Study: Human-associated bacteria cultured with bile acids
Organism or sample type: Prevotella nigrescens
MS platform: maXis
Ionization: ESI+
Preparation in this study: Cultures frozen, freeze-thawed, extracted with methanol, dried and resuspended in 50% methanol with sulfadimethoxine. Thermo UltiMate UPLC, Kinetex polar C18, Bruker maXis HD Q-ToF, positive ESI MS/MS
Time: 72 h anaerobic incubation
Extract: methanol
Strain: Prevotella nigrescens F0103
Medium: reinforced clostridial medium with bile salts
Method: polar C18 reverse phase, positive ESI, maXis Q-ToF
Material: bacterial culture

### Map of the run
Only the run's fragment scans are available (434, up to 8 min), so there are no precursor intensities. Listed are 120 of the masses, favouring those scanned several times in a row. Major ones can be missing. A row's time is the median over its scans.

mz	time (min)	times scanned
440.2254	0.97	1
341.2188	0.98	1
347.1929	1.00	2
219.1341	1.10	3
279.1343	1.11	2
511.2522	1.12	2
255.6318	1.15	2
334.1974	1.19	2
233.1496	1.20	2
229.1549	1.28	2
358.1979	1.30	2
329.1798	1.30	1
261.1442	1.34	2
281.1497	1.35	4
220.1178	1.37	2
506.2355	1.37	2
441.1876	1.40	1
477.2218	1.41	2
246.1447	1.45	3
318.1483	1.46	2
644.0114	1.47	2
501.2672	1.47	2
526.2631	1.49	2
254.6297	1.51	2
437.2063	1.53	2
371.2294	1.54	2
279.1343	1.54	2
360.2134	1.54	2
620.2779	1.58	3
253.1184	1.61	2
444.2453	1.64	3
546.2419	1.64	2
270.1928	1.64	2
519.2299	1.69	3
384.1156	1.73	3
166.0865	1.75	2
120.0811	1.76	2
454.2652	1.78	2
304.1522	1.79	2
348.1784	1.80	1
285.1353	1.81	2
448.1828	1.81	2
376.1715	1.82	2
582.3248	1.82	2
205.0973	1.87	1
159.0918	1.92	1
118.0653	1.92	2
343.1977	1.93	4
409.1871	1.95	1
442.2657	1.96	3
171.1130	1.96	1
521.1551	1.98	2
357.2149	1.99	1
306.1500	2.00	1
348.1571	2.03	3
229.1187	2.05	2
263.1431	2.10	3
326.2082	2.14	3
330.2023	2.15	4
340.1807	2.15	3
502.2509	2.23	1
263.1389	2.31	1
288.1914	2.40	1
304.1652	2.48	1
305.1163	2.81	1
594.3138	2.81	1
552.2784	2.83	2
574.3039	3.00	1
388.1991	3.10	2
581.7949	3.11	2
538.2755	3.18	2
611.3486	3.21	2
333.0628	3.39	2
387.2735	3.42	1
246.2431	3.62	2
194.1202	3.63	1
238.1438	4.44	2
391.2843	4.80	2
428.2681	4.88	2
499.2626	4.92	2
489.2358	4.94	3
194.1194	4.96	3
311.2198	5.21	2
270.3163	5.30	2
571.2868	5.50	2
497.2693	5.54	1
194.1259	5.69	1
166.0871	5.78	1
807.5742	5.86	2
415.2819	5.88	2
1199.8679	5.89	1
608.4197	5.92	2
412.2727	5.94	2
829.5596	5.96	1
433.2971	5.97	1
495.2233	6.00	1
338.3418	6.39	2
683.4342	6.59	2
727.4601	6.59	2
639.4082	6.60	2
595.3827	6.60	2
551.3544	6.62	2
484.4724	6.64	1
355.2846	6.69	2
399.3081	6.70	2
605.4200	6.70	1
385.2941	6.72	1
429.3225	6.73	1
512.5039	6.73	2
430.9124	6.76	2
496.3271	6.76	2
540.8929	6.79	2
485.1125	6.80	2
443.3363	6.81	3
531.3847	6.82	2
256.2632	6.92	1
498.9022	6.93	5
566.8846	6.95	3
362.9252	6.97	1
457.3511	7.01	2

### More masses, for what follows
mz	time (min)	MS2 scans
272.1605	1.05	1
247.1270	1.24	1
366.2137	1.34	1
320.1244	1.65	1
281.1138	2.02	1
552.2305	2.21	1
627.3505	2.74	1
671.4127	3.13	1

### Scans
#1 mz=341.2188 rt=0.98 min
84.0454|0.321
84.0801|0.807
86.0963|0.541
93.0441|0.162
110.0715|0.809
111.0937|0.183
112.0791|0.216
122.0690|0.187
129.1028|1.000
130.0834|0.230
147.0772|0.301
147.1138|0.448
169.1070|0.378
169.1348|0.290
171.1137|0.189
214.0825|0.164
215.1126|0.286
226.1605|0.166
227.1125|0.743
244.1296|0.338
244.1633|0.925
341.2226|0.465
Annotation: Likely prolylprolyllysine, NCCCCC(NC(=O)C1CCCN1C(=O)C1CCCN1)C(=O)O or a close isomer (C16H28N4O4, [M+H]+). A better scan would help confirm this.
Ranked candidates for C16H28N4O4 [M+H]+: prolylprolyllysine, NCCCCC(NC(=O)C1CCCN1C(=O)C1CCCN1)C(=O)O (0.32); other (0.68)
Annotated peaks: 84.0801 C5H10N+; 86.0963 C5H12N+; 93.0441 C5H5N2+; 110.0715 C5H8N3+; 129.1028 C6H13N2O+; 147.0772 C5H11N2O3+; 171.1137 C8H15N2O2+; 214.0825 C8H12N3O4+; 215.1126 C8H15N4O3+; 227.1125 C9H15N4O3+; 244.1296 C10H18N3O4+

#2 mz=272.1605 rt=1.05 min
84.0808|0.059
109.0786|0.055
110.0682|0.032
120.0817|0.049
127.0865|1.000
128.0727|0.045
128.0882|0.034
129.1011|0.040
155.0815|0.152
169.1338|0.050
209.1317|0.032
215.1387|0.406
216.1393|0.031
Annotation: [M+H]+ of C12H21N3O4; a weak lead is Gly-Pro-Val, CC(C)C(NC(=O)C1CCCN1C(=O)CN)C(=O)O or something close to it.
Annotated peaks: 84.0808 C5H10N+; 120.0817 C8H10N+; 127.0865 C6H11N2O+; 155.0815 C7H11N2O2+; 169.1338 C9H17N2O+; 215.1387 C10H19N2O3+

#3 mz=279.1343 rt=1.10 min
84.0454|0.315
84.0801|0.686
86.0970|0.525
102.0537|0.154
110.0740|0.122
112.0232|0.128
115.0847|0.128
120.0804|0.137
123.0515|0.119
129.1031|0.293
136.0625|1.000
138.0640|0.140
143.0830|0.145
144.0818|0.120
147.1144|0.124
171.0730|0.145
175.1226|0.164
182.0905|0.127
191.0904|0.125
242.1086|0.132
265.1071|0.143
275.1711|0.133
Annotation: Likely tyrosyl-proline, NC(Cc1ccc(O)cc1)C(=O)N1CCCC1C(=O)O or a close isomer (C14H18N2O4, [M+H]+). Class: Carboxylic acids and derivatives. A better scan would help confirm this.
Annotated peaks: 84.0801 C5H10N+; 86.0970 C5H12N+; 120.0804 C8H10N+; 129.1031 C6H13N2O+; 136.0625 C7H8N2O+•; 175.1226 C11H15N2+

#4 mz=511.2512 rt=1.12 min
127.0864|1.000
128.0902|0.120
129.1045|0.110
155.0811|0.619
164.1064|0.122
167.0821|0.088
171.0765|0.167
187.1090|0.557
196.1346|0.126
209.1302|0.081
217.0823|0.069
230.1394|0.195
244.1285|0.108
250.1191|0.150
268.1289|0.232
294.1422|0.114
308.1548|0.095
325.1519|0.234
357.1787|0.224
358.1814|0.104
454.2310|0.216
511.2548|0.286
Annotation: [M+H]+ of C22H34N6O8; a weak lead is CC(NC(=O)C1CCCN1C(=O)CNC(=O)C1CC(O)CN1C(=O)C1CCCN1C(=O)CN)C(=O)O or something close to it.
Annotated peaks: 127.0864 C6H11N2O+; 155.0811 C7H11N2O2+; 164.1064 C10H14NO+; 167.0821 C8H11N2O2+; 171.0765 C7H11N2O3+; 244.1285 C10H18N3O4+; 250.1191 C12H16N3O3+; 268.1289 C12H18N3O4+; 308.1548 C10H22N5O6+; 454.2310 C20H32N5O7+; 511.2548 C22H35N6O8+ precursor

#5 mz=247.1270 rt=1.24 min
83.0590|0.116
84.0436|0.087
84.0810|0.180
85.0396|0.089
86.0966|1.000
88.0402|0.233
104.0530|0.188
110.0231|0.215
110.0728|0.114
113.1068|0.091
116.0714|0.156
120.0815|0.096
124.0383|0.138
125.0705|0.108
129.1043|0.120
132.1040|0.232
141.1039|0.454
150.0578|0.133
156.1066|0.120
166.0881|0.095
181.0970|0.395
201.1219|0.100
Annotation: Likely aspartylleucine, CC(C)CC(NC(=O)C(N)CC(=O)O)C(=O)O or a close isomer (C10H18N2O5, [M+H]+). Class: Carboxylic acids and derivatives.
Ranked candidates for C10H18N2O5 [M+H]+: aspartylleucine, CC(C)CC(NC(=O)C(N)CC(=O)O)C(=O)O (0.37); Asp-Ile, CCC(C)C(NC(=O)C(N)CC(=O)O)C(=O)O (0.04); other (0.59)
Annotated peaks: 84.0436 C4H6NO+; 84.0810 C5H10N+; 85.0396 C3H5N2O+; 86.0966 C5H12N+; 88.0402 C3H6NO2+; 110.0231 C5H4NO2+; 113.1068 C6H13N2+; 116.0714 C5H10NO2+; 120.0815 C8H10N+; 124.0383 C6H6NO2+; 125.0705 C6H9N2O+; 181.0970 C9H13N2O2+

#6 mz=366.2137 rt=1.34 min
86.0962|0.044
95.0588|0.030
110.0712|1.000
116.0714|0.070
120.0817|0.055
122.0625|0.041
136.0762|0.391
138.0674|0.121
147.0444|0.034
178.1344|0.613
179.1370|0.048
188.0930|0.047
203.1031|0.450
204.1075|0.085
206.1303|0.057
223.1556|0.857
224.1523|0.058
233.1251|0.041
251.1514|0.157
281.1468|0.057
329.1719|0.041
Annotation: [M+H]+ of C17H27N5O4; a weak lead is CCC(C)C(NC(=O)C(N)Cc1cnc[nH]1)C(=O)N1CCCC1C(=O)O or something close to it. Class: Carboxylic acids and derivatives.
Ranked candidates for C17H27N5O4 [M+H]+: CCC(C)C(NC(=O)C(N)Cc1cnc[nH]1)C(=O)N1CCCC1C(=O)O (0.11); CC(C)CC(NC(=O)C(N)Cc1cnc[nH]1)C(=O)N1CCCC1C(=O)O (0.07); other (0.82)
Annotated peaks: 86.0962 C5H12N+; 110.0712 C5H8N3+; 116.0714 C5H10NO2+; 120.0817 C8H10N+; 136.0762 C8H10NO+; 138.0674 C8H10O2+•; 178.1344 C10H16N3+; 188.0930 C9H10N5+; 203.1031 C8H15N2O4+; 223.1556 C11H19N4O+; 233.1251 C8H17N4O4+

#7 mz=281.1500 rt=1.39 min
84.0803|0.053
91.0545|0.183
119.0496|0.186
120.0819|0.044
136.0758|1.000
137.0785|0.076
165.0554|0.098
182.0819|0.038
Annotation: Level 3: C14H20N2O4 | [M+H]+ | Tyrosyl-Valine or isomer | CC(C)C(NC(=O)C(N)Cc1ccc(O)cc1)C(=O)O.
Annotated peaks: 84.0803 C5H10N+; 91.0545 C7H7+; 119.0496 C8H7O+; 136.0758 C8H10NO+

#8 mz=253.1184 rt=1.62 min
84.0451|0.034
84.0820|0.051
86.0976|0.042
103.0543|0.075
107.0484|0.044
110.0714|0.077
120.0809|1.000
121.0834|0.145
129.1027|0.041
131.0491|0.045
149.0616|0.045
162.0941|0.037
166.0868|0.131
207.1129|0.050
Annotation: [M+H]+ of C12H16N2O4; a weak lead is Ser-phe, NC(CO)C(=O)NC(Cc1ccccc1)C(=O)O or something close to it. Class: Carboxylic acids and derivatives.
Annotated peaks: 103.0543 C8H7+; 107.0484 C7H7O+; 120.0809 C8H10N+; 129.1027 C6H13N2O+; 131.0491 C9H7O+; 166.0868 C9H12NO2+; 207.1129 C11H15N2O2+

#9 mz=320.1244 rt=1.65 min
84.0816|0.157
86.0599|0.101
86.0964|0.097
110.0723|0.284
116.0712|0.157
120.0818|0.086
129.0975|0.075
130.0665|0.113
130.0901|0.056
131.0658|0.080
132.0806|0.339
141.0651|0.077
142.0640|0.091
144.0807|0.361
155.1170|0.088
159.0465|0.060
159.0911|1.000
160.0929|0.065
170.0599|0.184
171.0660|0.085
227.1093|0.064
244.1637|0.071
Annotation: Likely Tryptophyl-Aspartate, NC(Cc1c[nH]c2ccccc12)C(=O)NC(CC(=O)O)C(=O)O or a close isomer (C15H17N3O5, [M+H]+). Class: Carboxylic acids and derivatives.
Annotated peaks: 84.0816 C5H10N+; 86.0599 C4H8NO+; 86.0964 C5H12N+; 116.0712 C5H10NO2+; 132.0806 C9H10N+; 141.0651 C6H9N2O2+; 144.0807 C10H10N+; 159.0911 C10H11N2+; 170.0599 C11H8NO+

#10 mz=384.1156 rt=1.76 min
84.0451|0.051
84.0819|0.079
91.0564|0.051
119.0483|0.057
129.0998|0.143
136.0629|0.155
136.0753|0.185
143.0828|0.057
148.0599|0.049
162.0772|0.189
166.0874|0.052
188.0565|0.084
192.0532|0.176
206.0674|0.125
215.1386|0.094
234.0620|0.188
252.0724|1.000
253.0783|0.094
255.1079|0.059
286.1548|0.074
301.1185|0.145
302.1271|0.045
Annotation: Tentative: S-N6-succinyladenosine (C14H17N5O8, [M+H]+), O=C(O)CC(Nc1ncnc2c1ncn2C1OC(CO)C(O)C1O)C(=O)O, or a close isomer.
Annotated peaks: 136.0629 C7H8N2O+•; 148.0599 C5H10NO4+; 162.0772 C7H8N5+; 188.0565 C8H6N5O+; 192.0532 C9H8N2O3+•; 206.0674 C8H8N5O2+; 252.0724 C9H10N5O4+

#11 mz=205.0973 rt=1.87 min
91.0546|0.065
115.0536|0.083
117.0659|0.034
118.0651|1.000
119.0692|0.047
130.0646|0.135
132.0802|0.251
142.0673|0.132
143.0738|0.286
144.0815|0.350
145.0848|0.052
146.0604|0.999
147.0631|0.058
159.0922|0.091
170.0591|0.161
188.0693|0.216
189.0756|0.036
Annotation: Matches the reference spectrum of Tryptophan. Formula C11H12N2O2, ion [M+H]+, structure NC(Cc1c[nH]c2ccccc12)C(=O)O. No standard was run, so an isomer is possible. (Organoheterocyclic compounds > Indoles and derivatives).
Annotated peaks: 91.0546 C7H7+; 115.0536 C9H7+; 117.0659 C4H9N2O2+; 118.0651 C8H8N+; 130.0646 C9H8N+ indolylmethyl (quinolinium); 132.0802 C9H10N+; 143.0738 C10H9N+•; 144.0815 C10H10N+; 146.0604 C9H8NO+; 159.0922 C10H11N2+ tryptophan immonium; 170.0591 C11H8NO+

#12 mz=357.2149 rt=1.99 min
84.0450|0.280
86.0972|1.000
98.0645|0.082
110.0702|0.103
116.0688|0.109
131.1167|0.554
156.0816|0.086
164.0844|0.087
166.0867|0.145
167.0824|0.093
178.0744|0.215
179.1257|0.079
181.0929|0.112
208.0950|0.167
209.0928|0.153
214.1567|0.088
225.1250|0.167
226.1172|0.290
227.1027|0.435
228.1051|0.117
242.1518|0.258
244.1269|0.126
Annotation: [M+H]+ of C16H28N4O5; a weak lead is Ile-Gln-Pro, CCC(C)C(N)C(=O)NC(CCC(N)=O)C(=O)N1CCCC1C(=O)O or something close to it. Class: Carboxylic acids and derivatives.
Annotated peaks: 84.0450 C4H6NO+; 86.0972 C5H12N+; 156.0816 C11H10N+; 166.0867 C9H12NO2+; 167.0824 C8H11N2O2+; 178.0744 C9H10N2O2+•; 181.0929 C4H13N4O4+; 208.0950 C9H12N4O2+•; 209.0928 C10H13N2O3+; 225.1250 C14H15N3+•; 227.1027 C10H15N2O4+

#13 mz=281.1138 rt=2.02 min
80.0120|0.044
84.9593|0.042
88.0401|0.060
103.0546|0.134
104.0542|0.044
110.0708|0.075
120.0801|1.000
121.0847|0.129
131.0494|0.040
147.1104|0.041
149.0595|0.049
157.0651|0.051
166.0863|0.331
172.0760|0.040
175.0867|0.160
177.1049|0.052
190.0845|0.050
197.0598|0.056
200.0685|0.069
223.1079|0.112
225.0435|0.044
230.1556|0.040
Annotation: [M+H]+ of C13H16N2O5: Asp-Phe, NC(CC(=O)O)C(=O)NC(Cc1ccccc1)C(=O)O, or an isomer much like it. Class: Carboxylic acids and derivatives.
Annotated peaks: 88.0401 C3H6NO2+; 103.0546 C8H7+; 120.0801 C8H10N+; 131.0494 C9H7O+; 149.0595 C9H9O2+; 157.0651 C11H9O+; 166.0863 C9H12NO2+; 172.0760 C11H10NO+; 175.0867 C10H11N2O+; 223.1079 C11H15N2O3+

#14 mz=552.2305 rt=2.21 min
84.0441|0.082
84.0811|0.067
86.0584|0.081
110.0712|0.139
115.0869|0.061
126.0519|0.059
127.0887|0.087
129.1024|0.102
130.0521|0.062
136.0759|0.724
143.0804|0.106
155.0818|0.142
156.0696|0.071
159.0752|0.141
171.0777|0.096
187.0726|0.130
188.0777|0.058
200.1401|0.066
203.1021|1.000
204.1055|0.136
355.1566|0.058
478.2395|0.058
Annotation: [M+H]+ of C24H33N5O10; a weak lead is CC(NC(=O)C(N)CC(=O)O)C(=O)NC(Cc1ccc(O)cc1)C(=O)N1CCCC1C(=O)NC(CO)C(=O)O or something close to it.
Ranked candidates for C24H33N5O10 [M+H]+: CC(NC(=O)C(N)CC(=O)O)C(=O)NC(Cc1ccc(O)cc1)C(=O)N1CCCC1C(=O)NC(CO)C(=O)O (0.07); NCC(=O)NC(CCC(=O)O)C(=O)NC(Cc1ccc(O)cc1)C(=O)N1CCCC1C(=O)NC(CO)C(=O)O (in silico) (0.03); other (0.90)
Annotated peaks: 84.0441 C4H6NO+; 84.0811 C5H10N+; 110.0712 C5H8N3+; 115.0869 C5H11N2O+; 129.1024 C6H13N2O+; 136.0759 C8H10NO+; 155.0818 C7H11N2O2+; 200.1401 C9H18N3O2+; 203.1021 C8H15N2O4+; 355.1566 C22H19N4O+

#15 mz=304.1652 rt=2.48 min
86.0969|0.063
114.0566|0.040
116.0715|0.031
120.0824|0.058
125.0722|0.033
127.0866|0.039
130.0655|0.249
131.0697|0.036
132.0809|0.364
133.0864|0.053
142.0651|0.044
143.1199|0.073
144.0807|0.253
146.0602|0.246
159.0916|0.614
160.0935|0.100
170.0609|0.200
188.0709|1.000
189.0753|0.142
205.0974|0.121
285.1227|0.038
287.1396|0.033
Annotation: [M+H]+ of C16H21N3O3; a weak lead is Val-trp, CC(C)C(N)C(=O)NC(Cc1c[nH]c2ccccc12)C(=O)O or something close to it. Class: Carboxylic acids and derivatives.
Annotated peaks: 86.0969 C5H12N+; 130.0655 C9H8N+; 132.0809 C9H10N+; 142.0651 C10H8N+; 144.0807 C10H10N+; 146.0602 C9H8NO+; 159.0916 C10H11N2+; 170.0609 C11H8NO+; 188.0709 C11H10NO2+; 205.0974 C11H13N2O2+

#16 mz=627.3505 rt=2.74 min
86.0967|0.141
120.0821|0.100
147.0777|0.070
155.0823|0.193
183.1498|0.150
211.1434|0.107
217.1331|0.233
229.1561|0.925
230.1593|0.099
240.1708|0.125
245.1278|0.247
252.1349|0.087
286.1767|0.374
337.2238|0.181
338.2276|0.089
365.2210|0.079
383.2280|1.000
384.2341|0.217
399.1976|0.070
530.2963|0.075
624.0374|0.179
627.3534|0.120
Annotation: [M+H]+ of C32H46N6O7; a weak lead is Isoleucine, L-prolyl-phenylalanyl-prolylglycyl-prolyl-, CCC(C)C(NC(=O)C1CCCN1C(=O)CNC(=O)C1CCCN1C(=O)C(Cc1ccccc1)NC(=O)C1CCCN1)C(=O)O or something close to it.
Annotated peaks: 86.0967 C5H12N+; 155.0823 C7H11N2O2+; 183.1498 C10H19N2O+; 211.1434 C11H19N2O2+; 217.1331 C13H17N2O+; 229.1561 C14H19N3+•; 240.1708 C12H22N3O2+; 245.1278 C14H17N2O2+; 252.1349 C12H18N3O3+; 286.1767 C13H24N3O4+; 383.2280 C18H31N4O5+; 399.1976 C16H27N6O6+; 530.2963 C27H40N5O6+; 627.3534 C32H47N6O7+ precursor

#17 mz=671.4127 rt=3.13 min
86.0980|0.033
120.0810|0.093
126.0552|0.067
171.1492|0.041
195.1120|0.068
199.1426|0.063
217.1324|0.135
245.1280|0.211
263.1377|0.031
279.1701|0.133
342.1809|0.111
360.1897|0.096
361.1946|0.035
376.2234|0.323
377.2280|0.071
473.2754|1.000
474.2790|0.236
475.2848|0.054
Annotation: [M+H]+ of C35H54N6O7; a weak lead is CC(C)CC(NC(=O)C(Cc1ccccc1)NC(=O)C1CCCN1C(=O)C1CCCN1C(=O)C(NC(=O)C(N)C(C)C)C(C)C)C(=O)O or something close to it. Class: Polypeptides.
Annotated peaks: 120.0810 C8H10N+; 126.0552 C6H8NO2+; 171.1492 C9H19N2O+; 195.1120 C10H15N2O2+; 245.1280 C14H17N2O2+; 279.1701 C15H23N2O3+; 342.1809 C19H24N3O3+; 376.2234 C20H30N3O4+; 473.2754 C25H37N4O5+

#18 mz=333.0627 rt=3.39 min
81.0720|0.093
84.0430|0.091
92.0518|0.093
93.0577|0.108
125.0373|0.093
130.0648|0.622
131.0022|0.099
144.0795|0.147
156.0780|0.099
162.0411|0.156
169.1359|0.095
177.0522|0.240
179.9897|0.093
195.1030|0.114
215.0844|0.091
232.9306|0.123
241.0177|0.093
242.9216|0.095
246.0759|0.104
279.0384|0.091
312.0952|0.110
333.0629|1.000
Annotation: Likely Sulfadimethoxine, COc1cc(NS(=O)(=O)c2ccc(N)cc2)nc(OC)n1 or a close isomer (C12H14N4O4S, [M+Na]+). Another ion of the same compound would help confirm this.
Annotated peaks: 93.0577 C6H7N+•; 125.0373 C2H9N2O2S+; 130.0648 C9H8N+; 156.0780 C9H11NNa+; 177.0522 C8H10NaO3+; 246.0759 C11H10N4O3+•; 333.0629 C12H14N4NaO4S+ precursor

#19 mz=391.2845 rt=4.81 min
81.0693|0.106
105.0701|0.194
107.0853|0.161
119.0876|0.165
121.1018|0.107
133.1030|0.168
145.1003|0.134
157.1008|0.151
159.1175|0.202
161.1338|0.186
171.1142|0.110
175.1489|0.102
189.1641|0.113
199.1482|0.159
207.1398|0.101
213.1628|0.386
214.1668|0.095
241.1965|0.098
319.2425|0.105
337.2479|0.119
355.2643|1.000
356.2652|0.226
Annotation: Neutral formula C24H40O5 ([M+H-H2O]+); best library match cholic acid, SMILES CC(CCC(=O)O)C1CCC2C3C(O)CC4CC(O)CCC4(C)C3CC(O)C12C. Could also be Muricholic acid (CC(CCC(=O)O)C1CCC2C3C(O)C(O)C4CC(O)CCC4(C)C3CCC12C).
Annotated peaks: 105.0701 C8H9+; 107.0853 C8H11+; 121.1018 C9H13+; 145.1003 C11H13+; 157.1008 C12H13+; 159.1175 C12H15+; 175.1489 C13H19+; 189.1641 C14H21+; 199.1482 C15H19+; 213.1628 C16H21+; 241.1965 C18H25+; 319.2425 C24H31+; 355.2643 C24H35O2+

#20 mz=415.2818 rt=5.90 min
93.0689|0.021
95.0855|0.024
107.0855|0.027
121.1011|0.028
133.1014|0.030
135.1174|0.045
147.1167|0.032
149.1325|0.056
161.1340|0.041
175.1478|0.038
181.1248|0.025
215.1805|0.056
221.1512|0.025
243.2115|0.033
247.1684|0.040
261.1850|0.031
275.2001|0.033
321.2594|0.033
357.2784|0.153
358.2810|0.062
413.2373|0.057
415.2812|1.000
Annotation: [M+Na]+ of C24H40O4: ChenoDeoxyCholic acid, CC(CCC(=O)O)C1CCC2C3C(O)CC4CC(O)CCC4(C)C3CCC12C, or an isomer much like it. Class: Steroids and steroid derivatives.
Annotated peaks: 95.0855 C7H11+; 107.0855 C8H11+; 121.1011 C9H13+; 133.1014 C10H13+; 135.1174 C10H15+; 147.1167 C11H15+; 149.1325 C11H17+; 175.1478 C13H19+; 215.1805 C16H23+; 221.1512 C12H22NaO2+; 243.2115 C18H27+; 247.1684 C16H23O2+; 261.1850 C17H25O2+; 275.2001 C18H27O2+; 321.2594 C24H33+; 415.2812 C24H40NaO4+ precursor

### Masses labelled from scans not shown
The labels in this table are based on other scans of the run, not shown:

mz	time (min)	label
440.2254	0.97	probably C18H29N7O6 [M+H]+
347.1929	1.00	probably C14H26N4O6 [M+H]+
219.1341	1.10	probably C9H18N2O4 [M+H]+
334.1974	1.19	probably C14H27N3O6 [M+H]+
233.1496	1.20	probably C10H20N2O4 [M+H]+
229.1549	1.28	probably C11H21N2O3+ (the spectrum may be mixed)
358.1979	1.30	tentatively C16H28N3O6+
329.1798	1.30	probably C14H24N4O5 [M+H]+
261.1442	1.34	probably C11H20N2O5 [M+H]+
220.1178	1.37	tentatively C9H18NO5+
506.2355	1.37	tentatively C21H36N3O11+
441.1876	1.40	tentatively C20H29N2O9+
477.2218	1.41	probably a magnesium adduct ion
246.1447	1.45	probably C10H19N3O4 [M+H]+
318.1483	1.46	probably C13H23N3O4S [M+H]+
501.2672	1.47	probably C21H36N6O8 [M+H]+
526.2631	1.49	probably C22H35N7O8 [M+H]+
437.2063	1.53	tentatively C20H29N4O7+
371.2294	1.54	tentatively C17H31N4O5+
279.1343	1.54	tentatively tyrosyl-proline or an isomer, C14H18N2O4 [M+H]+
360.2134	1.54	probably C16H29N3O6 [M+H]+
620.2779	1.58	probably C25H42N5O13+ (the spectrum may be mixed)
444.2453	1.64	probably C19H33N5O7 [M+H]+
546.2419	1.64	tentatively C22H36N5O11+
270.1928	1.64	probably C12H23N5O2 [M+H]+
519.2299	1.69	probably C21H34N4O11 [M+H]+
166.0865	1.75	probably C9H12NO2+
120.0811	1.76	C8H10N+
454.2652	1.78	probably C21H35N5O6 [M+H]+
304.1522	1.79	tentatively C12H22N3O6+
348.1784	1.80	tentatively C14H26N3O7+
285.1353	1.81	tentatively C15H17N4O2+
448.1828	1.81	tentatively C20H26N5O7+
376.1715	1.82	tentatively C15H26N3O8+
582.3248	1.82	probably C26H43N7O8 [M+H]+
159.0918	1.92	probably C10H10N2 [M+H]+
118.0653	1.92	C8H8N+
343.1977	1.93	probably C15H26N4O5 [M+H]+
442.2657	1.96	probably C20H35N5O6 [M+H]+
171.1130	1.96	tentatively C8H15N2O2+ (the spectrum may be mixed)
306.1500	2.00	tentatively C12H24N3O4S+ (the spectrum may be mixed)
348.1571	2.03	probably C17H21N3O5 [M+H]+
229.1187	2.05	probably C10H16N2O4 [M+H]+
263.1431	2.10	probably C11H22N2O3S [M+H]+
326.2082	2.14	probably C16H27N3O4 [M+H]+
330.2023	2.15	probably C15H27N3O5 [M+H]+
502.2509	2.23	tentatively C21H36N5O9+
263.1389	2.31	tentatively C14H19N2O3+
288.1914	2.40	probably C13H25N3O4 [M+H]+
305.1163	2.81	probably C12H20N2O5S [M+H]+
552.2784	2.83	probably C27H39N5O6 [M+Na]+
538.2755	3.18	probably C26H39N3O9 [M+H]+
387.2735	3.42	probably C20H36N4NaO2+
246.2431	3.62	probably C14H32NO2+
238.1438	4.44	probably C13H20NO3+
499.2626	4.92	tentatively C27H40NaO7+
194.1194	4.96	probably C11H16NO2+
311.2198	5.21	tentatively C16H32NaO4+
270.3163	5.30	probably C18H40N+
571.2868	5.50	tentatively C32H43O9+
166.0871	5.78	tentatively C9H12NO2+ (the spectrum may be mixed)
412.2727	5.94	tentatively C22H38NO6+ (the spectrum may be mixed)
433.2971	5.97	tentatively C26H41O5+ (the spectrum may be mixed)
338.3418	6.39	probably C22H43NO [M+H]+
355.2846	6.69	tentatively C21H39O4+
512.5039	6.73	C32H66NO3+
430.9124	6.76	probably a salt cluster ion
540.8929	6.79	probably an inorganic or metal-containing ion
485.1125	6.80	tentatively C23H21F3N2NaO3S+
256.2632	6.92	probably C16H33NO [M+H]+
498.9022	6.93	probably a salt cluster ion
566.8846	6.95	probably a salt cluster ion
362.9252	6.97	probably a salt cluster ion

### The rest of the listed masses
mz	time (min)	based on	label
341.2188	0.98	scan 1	likely prolylprolyllysine or an isomer, C16H28N4O4 [M+H]+
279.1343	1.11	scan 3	likely tyrosyl-proline or an isomer, C14H18N2O4 [M+H]+
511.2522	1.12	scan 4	tentatively CC(NC(=O)C1CCCN1C(=O)CNC(=O)C1CC(O)CN1C(=O)C1CCCN1C(=O)CN)C(=O)O or an isomer, C22H34N6O8 [M+H]+
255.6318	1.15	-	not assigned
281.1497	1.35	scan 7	tentatively Tyrosyl-Valine or an isomer, C14H20N2O4 [M+H]+
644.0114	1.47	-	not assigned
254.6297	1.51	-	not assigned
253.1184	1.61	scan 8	tentatively Ser-phe or an isomer, C12H16N2O4 [M+H]+
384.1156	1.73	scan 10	tentatively S-N6-succinyladenosine or an isomer, C14H17N5O8 [M+H]+
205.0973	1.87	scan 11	putatively Tryptophan, C11H12N2O2 [M+H]+
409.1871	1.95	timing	probably [2M+H]+ of the molecule that gives 205.0973 (putatively Tryptophan)
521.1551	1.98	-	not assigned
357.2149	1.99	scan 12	tentatively Ile-Gln-Pro or an isomer, C16H28N4O5 [M+H]+
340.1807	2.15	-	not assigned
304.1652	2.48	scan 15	tentatively Val-trp or an isomer, C16H21N3O3 [M+H]+
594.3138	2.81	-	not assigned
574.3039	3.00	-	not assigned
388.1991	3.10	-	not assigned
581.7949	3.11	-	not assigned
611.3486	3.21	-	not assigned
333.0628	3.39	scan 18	likely Sulfadimethoxine or an isomer, C12H14N4O4S [M+Na]+, often an added standard
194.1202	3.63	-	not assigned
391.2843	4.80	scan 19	putatively cholic acid or an isomer, C24H40O5 [M+H-H2O]+
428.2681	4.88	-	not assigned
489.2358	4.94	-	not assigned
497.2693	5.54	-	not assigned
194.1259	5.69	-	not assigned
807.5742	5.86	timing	probably [2M+Na]+ of the molecule that gives 415.2819 (ChenoDeoxyCholic acid or an isomer)
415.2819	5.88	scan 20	ChenoDeoxyCholic acid or an isomer, C24H40O4 [M+Na]+
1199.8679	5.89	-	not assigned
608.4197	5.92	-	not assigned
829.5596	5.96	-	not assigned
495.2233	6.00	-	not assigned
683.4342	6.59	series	likely a PEG-type polymer or detergent, one of a series with steps of C2H4O
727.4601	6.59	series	likely a PEG-type polymer or detergent, one of a series with steps of C2H4O
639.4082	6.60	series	likely a PEG-type polymer or detergent, one of a series with steps of C2H4O
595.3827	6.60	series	likely a PEG-type polymer or detergent, one of a series with steps of C2H4O
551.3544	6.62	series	likely a PEG-type polymer or detergent, one of a series with steps of C2H4O
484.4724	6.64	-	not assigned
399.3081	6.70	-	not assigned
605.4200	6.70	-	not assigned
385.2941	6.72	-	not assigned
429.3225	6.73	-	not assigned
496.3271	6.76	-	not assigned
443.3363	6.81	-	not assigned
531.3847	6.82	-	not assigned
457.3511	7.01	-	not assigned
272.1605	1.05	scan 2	tentatively Gly-Pro-Val or an isomer, C12H21N3O4 [M+H]+
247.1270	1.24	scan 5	likely aspartylleucine or an isomer, C10H18N2O5 [M+H]+
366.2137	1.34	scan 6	tentatively CCC(C)C(NC(=O)C(N)Cc1cnc[nH]1)C(=O)N1CCCC1C(=O)O or an isomer, C17H27N5O4 [M+H]+
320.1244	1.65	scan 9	likely Tryptophyl-Aspartate or an isomer, C15H17N3O5 [M+H]+
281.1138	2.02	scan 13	Asp-Phe or an isomer, C13H16N2O5 [M+H]+
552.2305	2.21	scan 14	tentatively CC(NC(=O)C(N)CC(=O)O)C(=O)NC(Cc1ccc(O)cc1)C(=O)N1CCCC1C(=O)NC(CO)C(=O)O or an isomer, C24H33N5O10 [M+H]+
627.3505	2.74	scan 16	tentatively Isoleucine, L-prolyl-phenylalanyl-prolylglycyl-prolyl- or an isomer, C32H46N6O7 [M+H]+
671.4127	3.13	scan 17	tentatively CC(C)CC(NC(=O)C(Cc1ccccc1)NC(=O)C1CCCN1C(=O)C1CCCN1C(=O)C(NC(=O)C(N)C(C)C)C(C)C)C(=O)O or an isomer, C35H54N6O7 [M+H]+

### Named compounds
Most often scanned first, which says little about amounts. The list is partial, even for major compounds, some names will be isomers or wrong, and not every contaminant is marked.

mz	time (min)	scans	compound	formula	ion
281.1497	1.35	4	tentatively Tyrosyl-Valine or an isomer	C14H20N2O4	[M+H]+
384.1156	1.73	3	tentatively S-N6-succinyladenosine or an isomer	C14H17N5O8	[M+H]+
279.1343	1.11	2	likely tyrosyl-proline or an isomer	C14H18N2O4	[M+H]+
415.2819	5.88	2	ChenoDeoxyCholic acid or an isomer	C24H40O4	[M+Na]+
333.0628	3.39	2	likely Sulfadimethoxine or an isomer, often an added standard	C12H14N4O4S	[M+Na]+
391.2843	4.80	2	putatively cholic acid or an isomer	C24H40O5	[M+H-H2O]+
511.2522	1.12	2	tentatively CC(NC(=O)C1CCCN1C(=O)CNC(=O)C1CC(O)CN1C(=O)C1CCCN1C(=O)CN)C(=O)O or an isomer	C22H34N6O8	[M+H]+
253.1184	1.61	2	tentatively Ser-phe or an isomer	C12H16N2O4	[M+H]+
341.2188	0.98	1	likely prolylprolyllysine or an isomer	C16H28N4O4	[M+H]+
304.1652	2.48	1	tentatively Val-trp or an isomer	C16H21N3O3	[M+H]+
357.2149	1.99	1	tentatively Ile-Gln-Pro or an isomer	C16H28N4O5	[M+H]+
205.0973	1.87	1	putatively Tryptophan	C11H12N2O2	[M+H]+
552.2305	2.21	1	tentatively CC(NC(=O)C(N)CC(=O)O)C(=O)NC(Cc1ccc(O)cc1)C(=O)N1CCCC1C(=O)NC(CO)C(=O)O or an isomer	C24H33N5O10	[M+H]+
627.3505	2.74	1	tentatively Isoleucine, L-prolyl-phenylalanyl-prolylglycyl-prolyl- or an isomer	C32H46N6O7	[M+H]+
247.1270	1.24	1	likely aspartylleucine or an isomer	C10H18N2O5	[M+H]+
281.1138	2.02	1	Asp-Phe or an isomer	C13H16N2O5	[M+H]+
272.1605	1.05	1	tentatively Gly-Pro-Val or an isomer	C12H21N3O4	[M+H]+
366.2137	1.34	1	tentatively CCC(C)C(NC(=O)C(N)Cc1cnc[nH]1)C(=O)N1CCCC1C(=O)O or an isomer	C17H27N5O4	[M+H]+
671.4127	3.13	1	tentatively CC(C)CC(NC(=O)C(Cc1ccccc1)NC(=O)C1CCCN1C(=O)C1CCCN1C(=O)C(NC(=O)C(N)C(C)C)C(C)C)C(=O)O or an isomer	C35H54N6O7	[M+H]+
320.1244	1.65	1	likely Tryptophyl-Aspartate or an isomer	C15H17N3O5	[M+H]+